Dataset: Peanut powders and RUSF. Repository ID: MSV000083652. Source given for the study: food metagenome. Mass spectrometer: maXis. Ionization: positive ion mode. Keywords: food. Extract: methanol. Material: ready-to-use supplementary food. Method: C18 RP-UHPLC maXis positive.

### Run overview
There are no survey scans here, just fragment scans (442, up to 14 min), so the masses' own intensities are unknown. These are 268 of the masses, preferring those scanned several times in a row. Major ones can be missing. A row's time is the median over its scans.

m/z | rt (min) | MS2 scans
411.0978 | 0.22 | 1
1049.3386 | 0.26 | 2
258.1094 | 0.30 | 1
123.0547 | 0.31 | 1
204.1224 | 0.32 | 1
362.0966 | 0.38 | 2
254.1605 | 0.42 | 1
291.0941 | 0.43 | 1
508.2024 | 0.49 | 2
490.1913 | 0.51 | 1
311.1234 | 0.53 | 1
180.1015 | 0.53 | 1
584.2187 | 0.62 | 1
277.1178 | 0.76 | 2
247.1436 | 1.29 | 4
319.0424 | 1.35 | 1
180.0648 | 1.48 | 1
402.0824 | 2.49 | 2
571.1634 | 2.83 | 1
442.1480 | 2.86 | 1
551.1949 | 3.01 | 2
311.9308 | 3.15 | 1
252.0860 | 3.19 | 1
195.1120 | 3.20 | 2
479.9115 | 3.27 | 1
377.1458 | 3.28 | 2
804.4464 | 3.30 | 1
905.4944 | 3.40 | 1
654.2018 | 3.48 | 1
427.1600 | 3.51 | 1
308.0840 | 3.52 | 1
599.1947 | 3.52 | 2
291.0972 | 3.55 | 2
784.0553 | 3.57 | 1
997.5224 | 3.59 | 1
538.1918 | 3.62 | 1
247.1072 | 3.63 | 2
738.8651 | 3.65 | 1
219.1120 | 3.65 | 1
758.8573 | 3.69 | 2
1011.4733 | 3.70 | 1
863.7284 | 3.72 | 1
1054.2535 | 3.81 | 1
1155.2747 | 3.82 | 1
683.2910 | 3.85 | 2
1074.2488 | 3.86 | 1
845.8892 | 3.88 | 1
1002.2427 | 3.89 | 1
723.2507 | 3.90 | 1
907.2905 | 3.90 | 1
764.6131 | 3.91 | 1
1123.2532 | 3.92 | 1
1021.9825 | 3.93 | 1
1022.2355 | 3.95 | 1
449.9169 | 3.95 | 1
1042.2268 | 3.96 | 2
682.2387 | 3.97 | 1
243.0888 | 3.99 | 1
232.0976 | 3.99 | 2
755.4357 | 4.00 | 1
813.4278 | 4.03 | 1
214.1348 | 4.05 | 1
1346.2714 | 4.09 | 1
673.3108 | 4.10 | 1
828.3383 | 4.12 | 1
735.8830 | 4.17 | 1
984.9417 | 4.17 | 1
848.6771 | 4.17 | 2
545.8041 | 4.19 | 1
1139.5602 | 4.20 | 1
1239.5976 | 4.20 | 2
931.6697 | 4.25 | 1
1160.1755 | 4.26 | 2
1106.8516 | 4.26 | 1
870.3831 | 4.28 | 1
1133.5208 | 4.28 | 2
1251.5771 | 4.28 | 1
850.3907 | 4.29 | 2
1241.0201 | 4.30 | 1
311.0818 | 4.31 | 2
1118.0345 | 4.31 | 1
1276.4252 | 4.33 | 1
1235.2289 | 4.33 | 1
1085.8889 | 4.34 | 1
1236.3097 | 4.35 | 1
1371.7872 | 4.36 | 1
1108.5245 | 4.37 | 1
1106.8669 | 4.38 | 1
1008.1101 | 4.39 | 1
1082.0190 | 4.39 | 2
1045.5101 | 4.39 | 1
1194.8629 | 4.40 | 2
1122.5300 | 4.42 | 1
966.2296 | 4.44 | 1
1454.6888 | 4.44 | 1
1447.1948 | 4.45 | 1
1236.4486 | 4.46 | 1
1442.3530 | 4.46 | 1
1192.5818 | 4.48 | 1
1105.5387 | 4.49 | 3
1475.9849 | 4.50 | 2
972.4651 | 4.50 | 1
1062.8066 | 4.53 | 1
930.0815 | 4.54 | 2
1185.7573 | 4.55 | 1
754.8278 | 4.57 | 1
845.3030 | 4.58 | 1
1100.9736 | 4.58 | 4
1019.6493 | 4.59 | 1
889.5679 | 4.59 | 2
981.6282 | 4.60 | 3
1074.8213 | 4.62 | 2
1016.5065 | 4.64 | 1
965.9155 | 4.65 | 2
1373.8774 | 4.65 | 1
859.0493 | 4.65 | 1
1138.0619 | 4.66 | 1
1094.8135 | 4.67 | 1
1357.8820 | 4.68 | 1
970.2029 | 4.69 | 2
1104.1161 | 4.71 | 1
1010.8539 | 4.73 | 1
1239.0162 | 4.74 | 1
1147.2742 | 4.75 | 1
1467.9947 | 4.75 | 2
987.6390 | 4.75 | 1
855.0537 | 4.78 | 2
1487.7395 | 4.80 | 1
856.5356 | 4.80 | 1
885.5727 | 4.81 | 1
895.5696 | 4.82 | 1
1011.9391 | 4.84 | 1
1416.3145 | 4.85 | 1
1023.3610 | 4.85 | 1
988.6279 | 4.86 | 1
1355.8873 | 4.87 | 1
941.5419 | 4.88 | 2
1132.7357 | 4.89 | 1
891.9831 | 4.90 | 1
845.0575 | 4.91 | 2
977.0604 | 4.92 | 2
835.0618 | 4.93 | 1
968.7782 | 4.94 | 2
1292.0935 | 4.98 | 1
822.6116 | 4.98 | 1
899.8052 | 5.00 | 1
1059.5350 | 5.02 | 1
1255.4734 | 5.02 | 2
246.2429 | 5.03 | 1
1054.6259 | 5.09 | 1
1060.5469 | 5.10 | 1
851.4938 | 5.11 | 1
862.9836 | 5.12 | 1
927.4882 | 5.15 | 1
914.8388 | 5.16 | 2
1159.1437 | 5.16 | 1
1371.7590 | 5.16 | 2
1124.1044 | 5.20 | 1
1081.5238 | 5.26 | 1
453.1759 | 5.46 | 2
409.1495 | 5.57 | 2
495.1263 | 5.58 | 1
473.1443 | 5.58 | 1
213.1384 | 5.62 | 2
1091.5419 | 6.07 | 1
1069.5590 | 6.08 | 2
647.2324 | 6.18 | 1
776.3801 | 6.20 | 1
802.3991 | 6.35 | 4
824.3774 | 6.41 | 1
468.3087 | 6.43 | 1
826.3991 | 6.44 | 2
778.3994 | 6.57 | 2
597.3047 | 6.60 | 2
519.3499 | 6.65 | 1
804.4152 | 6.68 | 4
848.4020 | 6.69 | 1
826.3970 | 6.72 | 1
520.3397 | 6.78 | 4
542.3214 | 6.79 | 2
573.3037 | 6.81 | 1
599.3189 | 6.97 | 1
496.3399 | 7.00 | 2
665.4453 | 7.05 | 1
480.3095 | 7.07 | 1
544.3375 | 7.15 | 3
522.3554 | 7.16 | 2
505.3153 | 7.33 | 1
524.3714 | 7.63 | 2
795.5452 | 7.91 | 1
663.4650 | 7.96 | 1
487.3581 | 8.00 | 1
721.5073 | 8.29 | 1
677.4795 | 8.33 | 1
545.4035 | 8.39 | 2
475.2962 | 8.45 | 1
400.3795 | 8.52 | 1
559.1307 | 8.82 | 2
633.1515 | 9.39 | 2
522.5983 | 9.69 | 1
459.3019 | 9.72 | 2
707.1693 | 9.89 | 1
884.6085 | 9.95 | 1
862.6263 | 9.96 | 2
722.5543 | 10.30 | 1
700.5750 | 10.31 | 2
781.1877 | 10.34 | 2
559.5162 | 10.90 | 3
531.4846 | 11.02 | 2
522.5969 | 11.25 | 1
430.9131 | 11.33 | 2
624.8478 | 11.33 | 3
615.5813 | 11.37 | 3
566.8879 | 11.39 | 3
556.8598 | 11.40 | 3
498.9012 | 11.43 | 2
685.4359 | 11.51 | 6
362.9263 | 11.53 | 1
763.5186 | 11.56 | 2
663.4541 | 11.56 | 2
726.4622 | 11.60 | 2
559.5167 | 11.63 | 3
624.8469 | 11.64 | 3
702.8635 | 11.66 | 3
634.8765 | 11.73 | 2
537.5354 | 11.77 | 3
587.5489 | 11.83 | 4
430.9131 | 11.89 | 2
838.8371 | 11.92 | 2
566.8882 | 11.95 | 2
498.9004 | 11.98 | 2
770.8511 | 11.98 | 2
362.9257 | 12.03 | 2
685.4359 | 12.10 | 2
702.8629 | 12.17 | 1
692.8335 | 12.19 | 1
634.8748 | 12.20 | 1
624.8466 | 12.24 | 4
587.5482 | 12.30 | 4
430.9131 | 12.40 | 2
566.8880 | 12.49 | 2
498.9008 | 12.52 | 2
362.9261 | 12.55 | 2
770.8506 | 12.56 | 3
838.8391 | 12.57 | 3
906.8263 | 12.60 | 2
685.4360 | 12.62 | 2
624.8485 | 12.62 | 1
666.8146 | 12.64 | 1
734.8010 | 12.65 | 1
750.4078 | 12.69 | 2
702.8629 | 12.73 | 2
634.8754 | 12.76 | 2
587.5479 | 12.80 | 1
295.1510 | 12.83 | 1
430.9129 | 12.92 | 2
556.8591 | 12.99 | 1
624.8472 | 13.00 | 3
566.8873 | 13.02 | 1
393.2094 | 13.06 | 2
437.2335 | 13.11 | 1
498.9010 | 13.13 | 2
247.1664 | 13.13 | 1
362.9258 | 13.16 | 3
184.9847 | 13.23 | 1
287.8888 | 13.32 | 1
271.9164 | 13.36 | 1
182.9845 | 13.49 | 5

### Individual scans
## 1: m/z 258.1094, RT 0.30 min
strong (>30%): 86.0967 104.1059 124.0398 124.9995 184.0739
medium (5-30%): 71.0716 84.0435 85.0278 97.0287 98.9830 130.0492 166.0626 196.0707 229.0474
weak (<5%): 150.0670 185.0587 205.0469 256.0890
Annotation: [M+H]+ of C8H20NO6P. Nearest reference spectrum Glycero-3-phosphocholine, C[N+](C)(C)CCOP(=O)([O-])OCC(O)CO; the fit is partial, so an isomer is as likely.
Assigned peaks: 86.0967 = C5H12N+; 98.9830 = H4O4P+; 104.1059 = C5H14NO+; 124.9995 = C2H6O4P+; 166.0626 = C5H13NO3P+; 184.0739 = C5H15NO4P+

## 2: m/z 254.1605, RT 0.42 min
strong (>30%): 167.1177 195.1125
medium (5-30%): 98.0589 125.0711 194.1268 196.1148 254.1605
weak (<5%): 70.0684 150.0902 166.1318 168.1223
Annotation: Tentatively Verpacamide A, NC(N)=NCCCC1NC(=O)C2CCCN2C1=O or a related isomer (C11H19N5O2, [M+H]+). Estimated probability 0.58.
Assigned peaks: 98.0589 = C5H8NO+; 125.0711 = C6H9N2O+; 167.1177 = C9H15N2O+; 194.1268 = C10H16N3O+; 195.1125 = C10H15N2O2+; 254.1605 = C11H20N5O2+ (precursor)

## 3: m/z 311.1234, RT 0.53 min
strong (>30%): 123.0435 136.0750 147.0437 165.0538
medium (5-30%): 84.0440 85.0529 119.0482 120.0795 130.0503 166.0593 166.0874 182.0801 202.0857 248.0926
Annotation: [M+H]+ of Glutamyltyrosine (C14H18N2O6); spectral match. NC(CCC(=O)NC(Cc1ccc(O)cc1)C(=O)O)C(=O)O.
Assigned peaks: 84.0440 = C4H6NO+; 119.0482 = C8H7O+; 123.0435 = C7H7O2+; 130.0503 = C5H8NO3+ (piece *C(=O)CCC(N)C(=O)O); 136.0750 = C8H10NO+ tyrosine immonium; 147.0437 = C9H7O2+; 165.0538 = C9H9O3+ (piece *C(Cc1ccc(O)cc1)C(=O)O); 182.0801 = C9H12NO3+ (piece *NC(Cc1ccc(O)cc1)C(=O)O); 202.0857 = C12H12NO2+; 248.0926 = C13H14NO4+

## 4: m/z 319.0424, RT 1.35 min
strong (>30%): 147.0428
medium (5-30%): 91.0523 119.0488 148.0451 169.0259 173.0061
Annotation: Likely Coutaric acid, O=C(C=Cc1ccc(O)cc1)OC(C(=O)O)C(O)C(=O)O (C13H12O8, [M+Na]+). Estimated probability 0.74.
Assigned peaks: 119.0488 = C8H7O+ (piece *C=Cc1ccc(O)cc1); 147.0428 = C9H7O2+ coumaroyl acylium; 169.0259 = C9H6NaO2+
Chance of each structure for C13H12O8 [M+Na]+: Coutaric acid, O=C(C=Cc1ccc(O)cc1)OC(C(=O)O)C(O)C(=O)O: 0.74; O=C(C=Cc1ccc(O)cc1)OC(=O)C(O)C(O)C(=O)O: 0.03; not listed: 0.23

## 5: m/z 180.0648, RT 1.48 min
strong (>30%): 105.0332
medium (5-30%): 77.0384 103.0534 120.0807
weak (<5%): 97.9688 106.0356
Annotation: Likely Hippuric acid, O=C(O)CNC(=O)c1ccccc1 (C9H9NO3, [M+H]+). Estimated probability 0.78.
Assigned peaks: 77.0384 = C6H5+ phenyl; 103.0534 = C8H7+; 105.0332 = C7H5O+ benzoyl
Chance of each structure for C9H9NO3 [M+H]+: Hippuric acid, O=C(O)CNC(=O)c1ccccc1: 0.78; not listed: 0.22

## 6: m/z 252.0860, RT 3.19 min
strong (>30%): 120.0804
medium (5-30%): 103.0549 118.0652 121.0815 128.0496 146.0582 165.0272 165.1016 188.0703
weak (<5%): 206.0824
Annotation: [M+H]+ of C12H13NO5; best candidate, uncertain: n-carboxyacetyl-d-phenylalanine, O=C(O)CC(=O)NC(Cc1ccccc1)C(=O)O. Estimated probability 0.52.
Assigned peaks: 103.0549 = C8H7+; 118.0652 = C8H8N+; 120.0804 = C8H10N+; 128.0496 = C9H6N+; 188.0703 = C11H10NO2+
Chance of each structure for C12H13NO5 [M+H]+: n-carboxyacetyl-d-phenylalanine, O=C(O)CC(=O)NC(Cc1ccccc1)C(=O)O: 0.52; not listed: 0.48

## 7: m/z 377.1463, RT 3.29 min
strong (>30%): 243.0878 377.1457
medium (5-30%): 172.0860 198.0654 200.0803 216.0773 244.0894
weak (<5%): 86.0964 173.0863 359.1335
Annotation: [M+H]+ of Riboflavin (C17H20N4O6); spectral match. Cc1cc2nc3c(=O)[nH]c(=O)nc-3n(CC(O)C(O)C(O)CO)c2cc1C.
Assigned peaks: 172.0860 = C10H10N3+; 198.0654 = C11H8N3O+; 200.0803 = C11H10N3O+; 359.1335 = C17H19N4O5+; 377.1457 = C17H21N4O6+ (precursor)

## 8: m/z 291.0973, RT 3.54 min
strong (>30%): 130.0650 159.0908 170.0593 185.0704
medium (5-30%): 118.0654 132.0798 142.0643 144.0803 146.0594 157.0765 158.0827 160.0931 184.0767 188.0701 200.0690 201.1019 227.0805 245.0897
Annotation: [M+H]+ of C14H14N2O5; best candidate, uncertain: Malonyltryptophan, O=C(O)CC(=O)NC(Cc1c[nH]c2ccccc12)C(=O)O. Estimated probability 0.67. Class: Carboxylic acids and derivatives.
Assigned peaks: 118.0654 = C8H8N+; 130.0650 = C9H8N+; 132.0798 = C9H10N+; 142.0643 = C10H8N+; 144.0803 = C10H10N+; 146.0594 = C9H8NO+; 157.0765 = C10H9N2+; 159.0908 = C10H11N2+; 170.0593 = C11H8NO+; 185.0704 = C11H9N2O+; 188.0701 = C11H10NO2+; 200.0690 = C12H10NO2+; 201.1019 = C12H13N2O+; 227.0805 = C13H11N2O2+; 245.0897 = C13H13N2O3+
Chance of each structure for C14H14N2O5 [M+H]+: Malonyltryptophan, O=C(O)CC(=O)NC(Cc1c[nH]c2ccccc12)C(=O)O: 0.67; not listed: 0.33

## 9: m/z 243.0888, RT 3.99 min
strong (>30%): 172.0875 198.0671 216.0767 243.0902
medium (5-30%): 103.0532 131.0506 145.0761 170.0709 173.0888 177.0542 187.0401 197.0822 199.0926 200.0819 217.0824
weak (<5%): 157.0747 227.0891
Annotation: lumichrome, C12H10N4O2, [M+H]+, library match (level 2). SMILES Cc1cc2nc3nc(O)nc(O)c3nc2cc1C.
Assigned peaks: 103.0532 = C8H7+; 145.0761 = C9H9N2+; 157.0747 = C10H9N2+; 170.0709 = C10H8N3+; 172.0875 = C10H10N3+; 197.0822 = C11H9N4+; 200.0819 = C11H10N3O+; 216.0767 = C11H10N3O2+

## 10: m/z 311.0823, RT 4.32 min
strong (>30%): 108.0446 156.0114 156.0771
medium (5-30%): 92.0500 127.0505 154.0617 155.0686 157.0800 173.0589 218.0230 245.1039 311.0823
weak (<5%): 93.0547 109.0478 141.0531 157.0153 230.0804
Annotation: Likely Sulfadimethoxine, COc1cc(NS(=O)(=O)c2ccc(N)cc2)nc(OC)n1 (C12H14N4O4S, [M+H]+). Estimated probability 0.79. Class: Benzene and substituted derivatives.
Assigned peaks: 92.0500 = C6H6N+ (piece *c1ccc(N)cc1); 108.0446 = C6H6NO+; 127.0505 = C5H7N2O2+; 155.0686 = C8H11O3+; 156.0114 = C6H6NO2S+ (piece *S(=O)(=O)c1ccc(N)cc1); 156.0771 = C6H10N3O2+ (piece *Nc1cc(OC)nc(OC)n1); 218.0230 = C6H8N3O4S+ (piece *S(=O)(=O)Nc1cc(OC)nc(OC)n1); 245.1039 = C12H13N4O2+; 311.0823 = C12H15N4O4S+ (precursor)
Chance of each structure for C12H14N4O4S [M+H]+: Sulfadimethoxine, COc1cc(NS(=O)(=O)c2ccc(N)cc2)nc(OC)n1: 0.79; sulphamoprine, COc1cc(OC)nc(NS(=O)(=O)c2ccc(N)cc2)n1: 0.09; Sulfadoxine, COc1ncnc(NS(=O)(=O)c2ccc(N)cc2)c1OC: 0.05; not listed: 0.07

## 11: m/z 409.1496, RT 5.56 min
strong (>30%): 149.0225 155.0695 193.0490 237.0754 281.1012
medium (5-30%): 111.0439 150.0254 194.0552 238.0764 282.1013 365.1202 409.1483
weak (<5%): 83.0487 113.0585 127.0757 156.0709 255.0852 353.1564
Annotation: Tentatively O=C1CCCCC(=O)OCCOC(=O)c2ccccc2C(=O)OCCOCCO1 or a related isomer (C20H24O9, [M+H]+). Estimated probability 0.51.
Assigned peaks: 83.0487 = C5H7O+; 111.0439 = C6H7O2+; 113.0585 = C6H9O2+; 127.0757 = C7H11O2+; 149.0225 = C8H5O3+; 155.0695 = C8H11O3+; 193.0490 = C10H9O4+; 237.0754 = C12H13O5+; 281.1012 = C14H17O6+; 365.1202 = C18H21O8+; 409.1483 = C20H25O9+ (precursor)
Chance of each structure for C20H24O9 [M+H]+: O=C1CCCCC(=O)OCCOC(=O)c2ccccc2C(=O)OCCOCCO1: 0.18; O=C1CCCCC(=O)OCCOC(=O)c2cccc(c2)C(=O)OCCOCCO1: 0.11; not listed: 0.71

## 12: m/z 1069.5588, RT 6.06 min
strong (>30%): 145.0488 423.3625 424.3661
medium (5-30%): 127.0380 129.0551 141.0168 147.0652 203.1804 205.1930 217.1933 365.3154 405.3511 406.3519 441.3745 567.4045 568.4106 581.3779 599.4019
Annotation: [M+H]+ of C54H84O21; probably Soyasaponin bg, CC1=C(O)C(=O)CC(OC2CC(C)(C)CC3C4=CCC5C6(C)CCC(OC7OC(C(=O)O)C(O)C(O)C7OC7OC(CO)C(O)C(O)C7OC7OC(C)C(O)C(O)C7O)C(C)(CO)C6CCC5(C)C4(C)CCC23C)O1 or a near isomer. Estimated probability 0.70.
Assigned peaks: 127.0380 = C6H7O3+; 129.0551 = C6H9O3+; 141.0168 = C6H5O4+; 145.0488 = C6H9O4+; 147.0652 = C6H11O4+; 205.1930 = C15H25+; 217.1933 = C16H25+; 405.3511 = C30H45+; 423.3625 = C30H47O+; 599.4019 = C29H59O12+

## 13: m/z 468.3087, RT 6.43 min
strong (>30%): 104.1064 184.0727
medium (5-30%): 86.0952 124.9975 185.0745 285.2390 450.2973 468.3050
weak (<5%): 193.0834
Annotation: Fragments are those of a lysophosphatidylcholine. Mass fits LPC 14:0, C22H46NO7P, as [M+H]+.
Assigned peaks: 86.0952 = C5H12N+; 104.1064 = C5H14NO+; 184.0727 = C5H15NO4P+; 285.2390 = C17H33O3+; 450.2973 = C22H45NO6P+; 468.3050 = C22H47NO7P+ (precursor)

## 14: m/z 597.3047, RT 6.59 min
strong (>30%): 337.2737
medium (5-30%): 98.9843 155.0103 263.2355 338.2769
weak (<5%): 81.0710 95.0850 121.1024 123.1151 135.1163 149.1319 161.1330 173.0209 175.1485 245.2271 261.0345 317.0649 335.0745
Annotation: Tentatively the lipid LPI 18:2 (C27H49O12P, [M+H]+). Estimated probability 0.67.
Assigned peaks: 95.0850 = C7H11+; 98.9843 = H4O4P+; 155.0103 = C3H8O5P+; 261.0345 = C6H14O9P+; 263.2355 = C18H31O+; 335.0745 = C9H20O11P+; 337.2737 = C21H37O3+

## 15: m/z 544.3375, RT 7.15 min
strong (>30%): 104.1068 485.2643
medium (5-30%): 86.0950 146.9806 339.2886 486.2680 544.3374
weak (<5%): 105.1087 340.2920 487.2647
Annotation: C26H52NO7P, [M+Na]+: LPC 18:1 or an isomer (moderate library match). Double-bond position and branching are not determined.
Assigned peaks: 86.0950 = C5H12N+; 104.1068 = C5H14NO+; 146.9806 = C2H5NaO4P+; 339.2886 = C21H39O3+; 485.2643 = C23H43NaO7P+; 544.3374 = C26H52NNaO7P+ (precursor)

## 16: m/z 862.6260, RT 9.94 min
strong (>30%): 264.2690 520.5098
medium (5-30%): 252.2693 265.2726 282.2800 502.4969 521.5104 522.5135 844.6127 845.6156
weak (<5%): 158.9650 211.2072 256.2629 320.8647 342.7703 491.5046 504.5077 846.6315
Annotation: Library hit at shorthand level: Hex2Cer 18:1;O2/16:0 | C46H87NO13 | [M+H]+.
Assigned peaks: 252.2693 = C17H34N+; 256.2629 = C16H34NO+; 264.2690 = C18H34N+; 282.2800 = C18H36NO+; 502.4969 = C34H64NO+; 520.5098 = C34H66NO2+; 844.6127 = C46H86NO12+

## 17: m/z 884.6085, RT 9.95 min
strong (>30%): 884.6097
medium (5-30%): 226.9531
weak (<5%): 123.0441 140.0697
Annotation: Elutes with scan 16, and together they fit one molecule, C46H87NO13, as [M+H]+ there and [M+Na]+ here. Tentatively the lipid Hex2Cer 34:1;O2 (C46H87NO13, [M+Na]+). This ion alone may not settle the call. Estimated probability 0.67.
Assigned peaks: 123.0441 = C7H7O2+; 140.0697 = C7H10NO2+; 884.6097 = C46H87NNaO13+ (precursor)

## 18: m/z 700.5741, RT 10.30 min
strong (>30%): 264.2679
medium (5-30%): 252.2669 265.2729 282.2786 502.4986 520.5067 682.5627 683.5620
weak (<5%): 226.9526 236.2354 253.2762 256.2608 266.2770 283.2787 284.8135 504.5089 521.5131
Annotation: HexCer 18:1;O2/16:0, C40H77NO8, [M+H]+; hexosylceramide by its class-specific fragments.
Assigned peaks: 252.2669 = C17H34N+; 264.2679 = C18H34N+; 282.2786 = C18H36NO+; 502.4986 = C34H64NO+; 504.5089 = C34H66NO+; 520.5067 = C34H66NO2+; 682.5627 = C40H76NO7+

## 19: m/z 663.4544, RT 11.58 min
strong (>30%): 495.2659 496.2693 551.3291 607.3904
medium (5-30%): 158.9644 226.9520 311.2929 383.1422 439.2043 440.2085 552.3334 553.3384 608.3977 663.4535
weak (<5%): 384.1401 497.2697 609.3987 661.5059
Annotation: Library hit: Tris(2,4-di-tert-butylphenyl)phosphate; C42H63O4P; [M+H]+; CC(C)(C)c1ccc(OP(=O)(Oc2ccc(C(C)(C)C)cc2C(C)(C)C)Oc2ccc(C(C)(C)C)cc2C(C)(C)C)c(C(C)(C)C)c1.
Assigned peaks: 439.2043 = C26H32O4P+; 495.2659 = C30H40O4P+; 551.3291 = C34H48O4P+; 607.3904 = C38H56O4P+; 608.3977 = C38H57O4P+•; 663.4535 = C42H64O4P+ (precursor)

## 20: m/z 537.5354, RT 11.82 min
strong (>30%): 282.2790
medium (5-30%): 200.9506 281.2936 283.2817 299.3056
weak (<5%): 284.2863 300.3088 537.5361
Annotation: Tentatively N-[2-(hexadecanoylamino)ethyl]hexadecanamide, CCCCCCCCCCCCCCCC(=O)NCCNC(=O)CCCCCCCCCCCCCCC or a related isomer (C34H68N2O2, [M+H]+). Estimated probability 0.68.
Assigned peaks: 281.2936 = C18H37N2+; 282.2790 = C18H36NO+; 299.3056 = C18H39N2O+; 537.5361 = C34H69N2O2+ (precursor)

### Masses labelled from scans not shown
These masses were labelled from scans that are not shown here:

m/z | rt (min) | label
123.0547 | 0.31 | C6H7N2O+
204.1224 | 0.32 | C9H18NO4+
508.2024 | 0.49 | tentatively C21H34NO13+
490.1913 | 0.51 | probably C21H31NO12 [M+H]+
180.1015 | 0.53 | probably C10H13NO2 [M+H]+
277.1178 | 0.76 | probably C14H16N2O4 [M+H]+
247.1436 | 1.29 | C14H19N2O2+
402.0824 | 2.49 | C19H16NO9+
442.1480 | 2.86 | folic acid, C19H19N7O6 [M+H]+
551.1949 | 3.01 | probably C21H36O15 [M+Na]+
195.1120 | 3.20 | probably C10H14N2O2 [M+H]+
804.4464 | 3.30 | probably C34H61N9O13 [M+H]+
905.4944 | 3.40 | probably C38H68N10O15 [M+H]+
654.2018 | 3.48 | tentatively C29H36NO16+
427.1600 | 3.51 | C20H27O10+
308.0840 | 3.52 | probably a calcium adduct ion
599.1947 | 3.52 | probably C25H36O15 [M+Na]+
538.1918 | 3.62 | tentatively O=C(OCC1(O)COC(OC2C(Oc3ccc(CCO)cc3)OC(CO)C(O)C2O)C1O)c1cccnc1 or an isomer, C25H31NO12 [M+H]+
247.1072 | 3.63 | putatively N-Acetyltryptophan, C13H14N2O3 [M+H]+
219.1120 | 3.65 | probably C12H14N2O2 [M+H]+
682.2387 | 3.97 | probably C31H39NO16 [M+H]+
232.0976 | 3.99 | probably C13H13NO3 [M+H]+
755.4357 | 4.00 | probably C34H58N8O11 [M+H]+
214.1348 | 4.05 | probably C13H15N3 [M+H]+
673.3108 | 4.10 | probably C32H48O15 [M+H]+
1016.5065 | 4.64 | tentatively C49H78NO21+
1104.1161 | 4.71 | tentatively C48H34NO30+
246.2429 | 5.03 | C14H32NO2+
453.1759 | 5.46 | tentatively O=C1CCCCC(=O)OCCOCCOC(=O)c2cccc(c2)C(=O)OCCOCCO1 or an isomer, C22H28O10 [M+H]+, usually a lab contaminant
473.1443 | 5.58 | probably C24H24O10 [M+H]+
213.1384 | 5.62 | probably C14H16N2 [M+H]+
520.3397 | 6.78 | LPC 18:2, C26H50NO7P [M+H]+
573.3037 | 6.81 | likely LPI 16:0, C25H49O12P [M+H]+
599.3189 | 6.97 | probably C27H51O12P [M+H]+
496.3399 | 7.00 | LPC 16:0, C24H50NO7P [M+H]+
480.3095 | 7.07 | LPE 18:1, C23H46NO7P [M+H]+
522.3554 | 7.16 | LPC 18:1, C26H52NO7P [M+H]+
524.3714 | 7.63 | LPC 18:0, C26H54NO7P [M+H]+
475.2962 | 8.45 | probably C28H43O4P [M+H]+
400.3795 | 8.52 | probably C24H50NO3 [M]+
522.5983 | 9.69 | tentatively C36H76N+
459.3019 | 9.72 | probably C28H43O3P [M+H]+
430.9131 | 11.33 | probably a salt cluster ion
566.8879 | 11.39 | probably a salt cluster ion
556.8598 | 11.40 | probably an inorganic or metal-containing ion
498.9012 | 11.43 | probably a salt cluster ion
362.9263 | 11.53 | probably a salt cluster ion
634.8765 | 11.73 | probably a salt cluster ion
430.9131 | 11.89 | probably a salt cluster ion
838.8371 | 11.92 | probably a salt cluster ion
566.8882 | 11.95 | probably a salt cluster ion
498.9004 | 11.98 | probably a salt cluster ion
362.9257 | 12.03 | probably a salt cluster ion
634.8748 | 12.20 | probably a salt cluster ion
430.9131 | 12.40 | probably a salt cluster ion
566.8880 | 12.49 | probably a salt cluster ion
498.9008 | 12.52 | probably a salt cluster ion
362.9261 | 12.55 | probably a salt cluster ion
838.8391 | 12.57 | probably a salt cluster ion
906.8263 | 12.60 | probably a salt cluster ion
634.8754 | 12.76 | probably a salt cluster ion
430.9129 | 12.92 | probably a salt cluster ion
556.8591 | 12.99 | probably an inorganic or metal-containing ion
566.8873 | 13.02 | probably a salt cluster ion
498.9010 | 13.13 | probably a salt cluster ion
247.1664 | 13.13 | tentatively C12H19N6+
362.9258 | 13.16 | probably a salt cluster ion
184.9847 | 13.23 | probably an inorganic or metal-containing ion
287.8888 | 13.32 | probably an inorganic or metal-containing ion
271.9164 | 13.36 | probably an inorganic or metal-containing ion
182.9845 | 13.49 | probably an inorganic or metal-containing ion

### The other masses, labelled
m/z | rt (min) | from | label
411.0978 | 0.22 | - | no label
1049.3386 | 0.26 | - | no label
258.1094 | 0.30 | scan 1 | tentatively Glycero-3-phosphocholine or an isomer, C8H20NO6P [M+H]+
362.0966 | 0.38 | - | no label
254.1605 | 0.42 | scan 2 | tentatively Verpacamide A or an isomer, C11H19N5O2 [M+H]+
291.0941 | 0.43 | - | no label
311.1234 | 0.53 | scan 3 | putatively Glutamyltyrosine, C14H18N2O6 [M+H]+
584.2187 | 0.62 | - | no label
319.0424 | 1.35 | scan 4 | likely Coutaric acid, C13H12O8 [M+Na]+
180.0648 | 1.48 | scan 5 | likely Hippuric acid, C9H9NO3 [M+H]+
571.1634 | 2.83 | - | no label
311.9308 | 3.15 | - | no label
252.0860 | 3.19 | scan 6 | tentatively n-carboxyacetyl-d-phenylalanine, C12H13NO5 [M+H]+
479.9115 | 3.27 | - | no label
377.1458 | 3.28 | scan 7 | putatively Riboflavin, C17H20N4O6 [M+H]+
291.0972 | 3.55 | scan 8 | tentatively Malonyltryptophan, C14H14N2O5 [M+H]+
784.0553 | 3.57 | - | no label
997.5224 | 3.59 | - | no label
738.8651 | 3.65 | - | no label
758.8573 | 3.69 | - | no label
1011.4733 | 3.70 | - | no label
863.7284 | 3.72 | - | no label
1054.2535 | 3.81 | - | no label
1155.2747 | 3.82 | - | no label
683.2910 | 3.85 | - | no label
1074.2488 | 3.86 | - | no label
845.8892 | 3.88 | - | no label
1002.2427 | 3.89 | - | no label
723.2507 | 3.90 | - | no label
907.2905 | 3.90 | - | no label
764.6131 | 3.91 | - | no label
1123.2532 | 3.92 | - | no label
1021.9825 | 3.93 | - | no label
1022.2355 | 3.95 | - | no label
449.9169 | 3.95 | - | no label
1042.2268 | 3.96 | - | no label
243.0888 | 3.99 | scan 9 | putatively lumichrome, C12H10N4O2 [M+H]+
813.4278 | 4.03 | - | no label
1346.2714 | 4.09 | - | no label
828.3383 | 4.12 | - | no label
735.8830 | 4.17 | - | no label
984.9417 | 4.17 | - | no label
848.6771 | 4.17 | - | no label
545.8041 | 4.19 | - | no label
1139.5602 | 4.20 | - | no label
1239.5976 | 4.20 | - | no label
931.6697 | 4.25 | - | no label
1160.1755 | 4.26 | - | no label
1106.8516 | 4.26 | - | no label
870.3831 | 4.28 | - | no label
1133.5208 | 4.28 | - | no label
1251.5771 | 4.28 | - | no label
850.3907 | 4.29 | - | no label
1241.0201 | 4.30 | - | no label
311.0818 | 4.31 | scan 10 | likely Sulfadimethoxine, C12H14N4O4S [M+H]+, often an added standard
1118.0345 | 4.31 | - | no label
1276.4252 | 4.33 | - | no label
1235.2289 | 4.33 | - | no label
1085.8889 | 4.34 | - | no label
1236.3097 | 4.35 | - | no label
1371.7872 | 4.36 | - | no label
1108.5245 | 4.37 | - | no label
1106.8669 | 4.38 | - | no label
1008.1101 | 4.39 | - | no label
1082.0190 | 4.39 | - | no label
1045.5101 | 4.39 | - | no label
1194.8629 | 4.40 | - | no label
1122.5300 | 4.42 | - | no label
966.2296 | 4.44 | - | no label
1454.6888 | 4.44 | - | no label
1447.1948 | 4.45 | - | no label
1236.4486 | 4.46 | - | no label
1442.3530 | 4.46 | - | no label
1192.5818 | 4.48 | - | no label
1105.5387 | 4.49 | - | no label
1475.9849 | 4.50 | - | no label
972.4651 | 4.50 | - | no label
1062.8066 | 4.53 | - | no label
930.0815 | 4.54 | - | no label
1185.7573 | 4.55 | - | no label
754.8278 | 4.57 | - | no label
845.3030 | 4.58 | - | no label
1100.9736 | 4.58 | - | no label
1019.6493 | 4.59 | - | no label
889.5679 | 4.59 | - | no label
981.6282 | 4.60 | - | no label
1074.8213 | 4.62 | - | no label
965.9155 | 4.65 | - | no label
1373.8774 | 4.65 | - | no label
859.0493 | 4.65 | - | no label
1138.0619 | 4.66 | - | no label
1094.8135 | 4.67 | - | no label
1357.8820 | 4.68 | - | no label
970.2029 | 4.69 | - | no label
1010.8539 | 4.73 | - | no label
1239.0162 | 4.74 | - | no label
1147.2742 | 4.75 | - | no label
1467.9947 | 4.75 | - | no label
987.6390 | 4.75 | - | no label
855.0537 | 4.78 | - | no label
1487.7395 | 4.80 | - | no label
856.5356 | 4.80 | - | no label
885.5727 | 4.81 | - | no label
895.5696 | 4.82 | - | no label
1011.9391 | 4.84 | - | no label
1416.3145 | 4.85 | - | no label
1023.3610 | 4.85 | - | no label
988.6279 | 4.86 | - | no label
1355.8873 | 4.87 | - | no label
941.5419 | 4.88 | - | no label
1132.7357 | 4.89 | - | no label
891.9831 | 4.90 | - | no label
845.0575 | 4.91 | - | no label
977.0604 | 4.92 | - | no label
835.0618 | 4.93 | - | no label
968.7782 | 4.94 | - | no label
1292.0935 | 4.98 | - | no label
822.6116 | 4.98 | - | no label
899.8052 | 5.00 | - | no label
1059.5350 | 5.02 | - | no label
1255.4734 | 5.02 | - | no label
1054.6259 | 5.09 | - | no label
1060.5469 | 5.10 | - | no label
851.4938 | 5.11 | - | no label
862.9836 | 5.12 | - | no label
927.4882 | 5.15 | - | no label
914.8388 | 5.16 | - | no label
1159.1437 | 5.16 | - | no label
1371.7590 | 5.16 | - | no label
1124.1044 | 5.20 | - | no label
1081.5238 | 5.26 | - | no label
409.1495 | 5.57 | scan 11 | tentatively O=C1CCCCC(=O)OCCOC(=O)c2ccccc2C(=O)OCCOCCO1 or an isomer, C20H24O9 [M+H]+, usually a lab contaminant
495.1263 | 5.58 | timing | probably [M+Na]+ of the molecule that gives 473.1443 (C24H24O10)
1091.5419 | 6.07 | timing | probably [M+Na]+ of the molecule that gives 1069.5590 (likely Soyasaponin bg or an isomer)
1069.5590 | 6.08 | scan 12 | likely Soyasaponin bg or an isomer, C54H84O21 [M+H]+
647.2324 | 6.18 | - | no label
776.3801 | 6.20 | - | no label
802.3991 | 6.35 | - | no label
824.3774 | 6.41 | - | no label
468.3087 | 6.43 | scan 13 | LPC 14:0, C22H46NO7P [M+H]+
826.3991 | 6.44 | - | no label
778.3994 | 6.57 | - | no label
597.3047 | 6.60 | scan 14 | tentatively LPI 18:2, C27H49O12P [M+H]+
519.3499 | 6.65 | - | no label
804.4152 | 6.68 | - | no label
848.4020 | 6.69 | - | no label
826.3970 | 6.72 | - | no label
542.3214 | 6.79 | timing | probably [M+Na]+ of the molecule that gives 520.3397 (LPC 18:2)
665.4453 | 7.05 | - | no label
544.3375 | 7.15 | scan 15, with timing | probably [M+Na]+ of the molecule that gives 522.3554 (LPC 18:1)
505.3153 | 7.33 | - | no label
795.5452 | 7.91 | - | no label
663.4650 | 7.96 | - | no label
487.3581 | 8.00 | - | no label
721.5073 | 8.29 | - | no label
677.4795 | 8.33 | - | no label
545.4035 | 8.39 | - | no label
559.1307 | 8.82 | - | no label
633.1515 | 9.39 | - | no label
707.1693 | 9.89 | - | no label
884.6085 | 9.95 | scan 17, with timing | probably [M+Na]+ of the molecule that gives 862.6263 (putatively Hex2Cer 18:1;O2/16:0)
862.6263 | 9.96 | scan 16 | putatively Hex2Cer 18:1;O2/16:0, C46H87NO13 [M+H]+
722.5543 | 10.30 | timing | probably [M+Na]+ of the molecule that gives 700.5750 (HexCer 18:1;O2/16:0)
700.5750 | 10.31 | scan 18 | HexCer 18:1;O2/16:0, C40H77NO8 [M+H]+
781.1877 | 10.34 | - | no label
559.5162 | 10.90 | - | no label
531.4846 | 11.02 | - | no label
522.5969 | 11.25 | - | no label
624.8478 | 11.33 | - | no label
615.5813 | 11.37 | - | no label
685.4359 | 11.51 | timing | probably [M+Na]+ of the molecule that gives 663.4541 (putatively Tris(2,4-di-tert-butylphenyl)phosphate), usually a lab contaminant
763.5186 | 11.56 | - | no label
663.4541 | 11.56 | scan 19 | putatively Tris(2,4-di-tert-butylphenyl)phosphate, C42H63O4P [M+H]+, usually a lab contaminant
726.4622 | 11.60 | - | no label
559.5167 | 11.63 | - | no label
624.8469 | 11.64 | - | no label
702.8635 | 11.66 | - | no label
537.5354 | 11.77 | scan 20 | tentatively N-[2-(hexadecanoylamino)ethyl]hexadecanamide or an isomer, C34H68N2O2 [M+H]+, usually a lab contaminant
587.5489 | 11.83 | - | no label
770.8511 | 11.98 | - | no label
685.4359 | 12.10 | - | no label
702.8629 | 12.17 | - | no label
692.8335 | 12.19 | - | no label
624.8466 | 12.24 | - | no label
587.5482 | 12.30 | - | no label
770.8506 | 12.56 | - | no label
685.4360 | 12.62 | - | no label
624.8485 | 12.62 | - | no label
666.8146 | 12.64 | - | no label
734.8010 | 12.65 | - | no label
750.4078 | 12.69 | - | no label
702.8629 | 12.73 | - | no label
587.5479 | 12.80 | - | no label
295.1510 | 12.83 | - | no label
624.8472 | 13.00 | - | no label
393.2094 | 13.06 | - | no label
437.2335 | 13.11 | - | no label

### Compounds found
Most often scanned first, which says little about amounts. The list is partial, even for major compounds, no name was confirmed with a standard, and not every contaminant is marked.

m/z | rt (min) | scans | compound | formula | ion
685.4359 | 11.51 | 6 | putatively Tris(2,4-di-tert-butylphenyl)phosphate, usually a lab contaminant | C42H63O4P | probably [M+Na]+
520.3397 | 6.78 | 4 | LPC 18:2 | C26H50NO7P | [M+H]+
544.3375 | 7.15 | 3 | LPC 18:1 | C26H52NO7P | probably [M+Na]+
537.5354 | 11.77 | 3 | tentatively N-[2-(hexadecanoylamino)ethyl]hexadecanamide or an isomer, usually a lab contaminant | C34H68N2O2 | [M+H]+
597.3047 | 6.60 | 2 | tentatively LPI 18:2 | C27H49O12P | [M+H]+
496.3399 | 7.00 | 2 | LPC 16:0 | C24H50NO7P | [M+H]+
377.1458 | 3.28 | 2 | putatively Riboflavin | C17H20N4O6 | [M+H]+
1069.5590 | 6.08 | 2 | likely Soyasaponin bg or an isomer | C54H84O21 | [M+H]+
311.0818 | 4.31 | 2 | likely Sulfadimethoxine, often an added standard | C12H14N4O4S | [M+H]+
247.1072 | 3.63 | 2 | putatively N-Acetyltryptophan | C13H14N2O3 | [M+H]+
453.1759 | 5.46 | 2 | tentatively O=C1CCCCC(=O)OCCOCCOC(=O)c2cccc(c2)C(=O)OCCOCCO1 or an isomer, usually a lab contaminant | C22H28O10 | [M+H]+
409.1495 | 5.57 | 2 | tentatively O=C1CCCCC(=O)OCCOC(=O)c2ccccc2C(=O)OCCOCCO1 or an isomer, usually a lab contaminant | C20H24O9 | [M+H]+
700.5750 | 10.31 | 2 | HexCer 18:1;O2/16:0 | C40H77NO8 | [M+H]+
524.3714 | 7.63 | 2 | LPC 18:0 | C26H54NO7P | [M+H]+
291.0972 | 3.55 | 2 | tentatively Malonyltryptophan | C14H14N2O5 | [M+H]+
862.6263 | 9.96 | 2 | putatively Hex2Cer 18:1;O2/16:0 | C46H87NO13 | [M+H]+
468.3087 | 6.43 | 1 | LPC 14:0 | C22H46NO7P | [M+H]+
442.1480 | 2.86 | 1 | folic acid | C19H19N7O6 | [M+H]+
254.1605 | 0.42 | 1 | tentatively Verpacamide A or an isomer | C11H19N5O2 | [M+H]+
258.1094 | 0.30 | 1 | tentatively Glycero-3-phosphocholine or an isomer | C8H20NO6P | [M+H]+
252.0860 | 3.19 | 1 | tentatively n-carboxyacetyl-d-phenylalanine | C12H13NO5 | [M+H]+
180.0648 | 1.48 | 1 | likely Hippuric acid | C9H9NO3 | [M+H]+
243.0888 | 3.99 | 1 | putatively lumichrome | C12H10N4O2 | [M+H]+
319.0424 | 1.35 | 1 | likely Coutaric acid | C13H12O8 | [M+Na]+
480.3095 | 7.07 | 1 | LPE 18:1 | C23H46NO7P | [M+H]+
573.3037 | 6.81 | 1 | likely LPI 16:0 | C25H49O12P | [M+H]+
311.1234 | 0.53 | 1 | putatively Glutamyltyrosine | C14H18N2O6 | [M+H]+
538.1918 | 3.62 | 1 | tentatively O=C(OCC1(O)COC(OC2C(Oc3ccc(CCO)cc3)OC(CO)C(O)C2O)C1O)c1cccnc1 or an isomer | C25H31NO12 | [M+H]+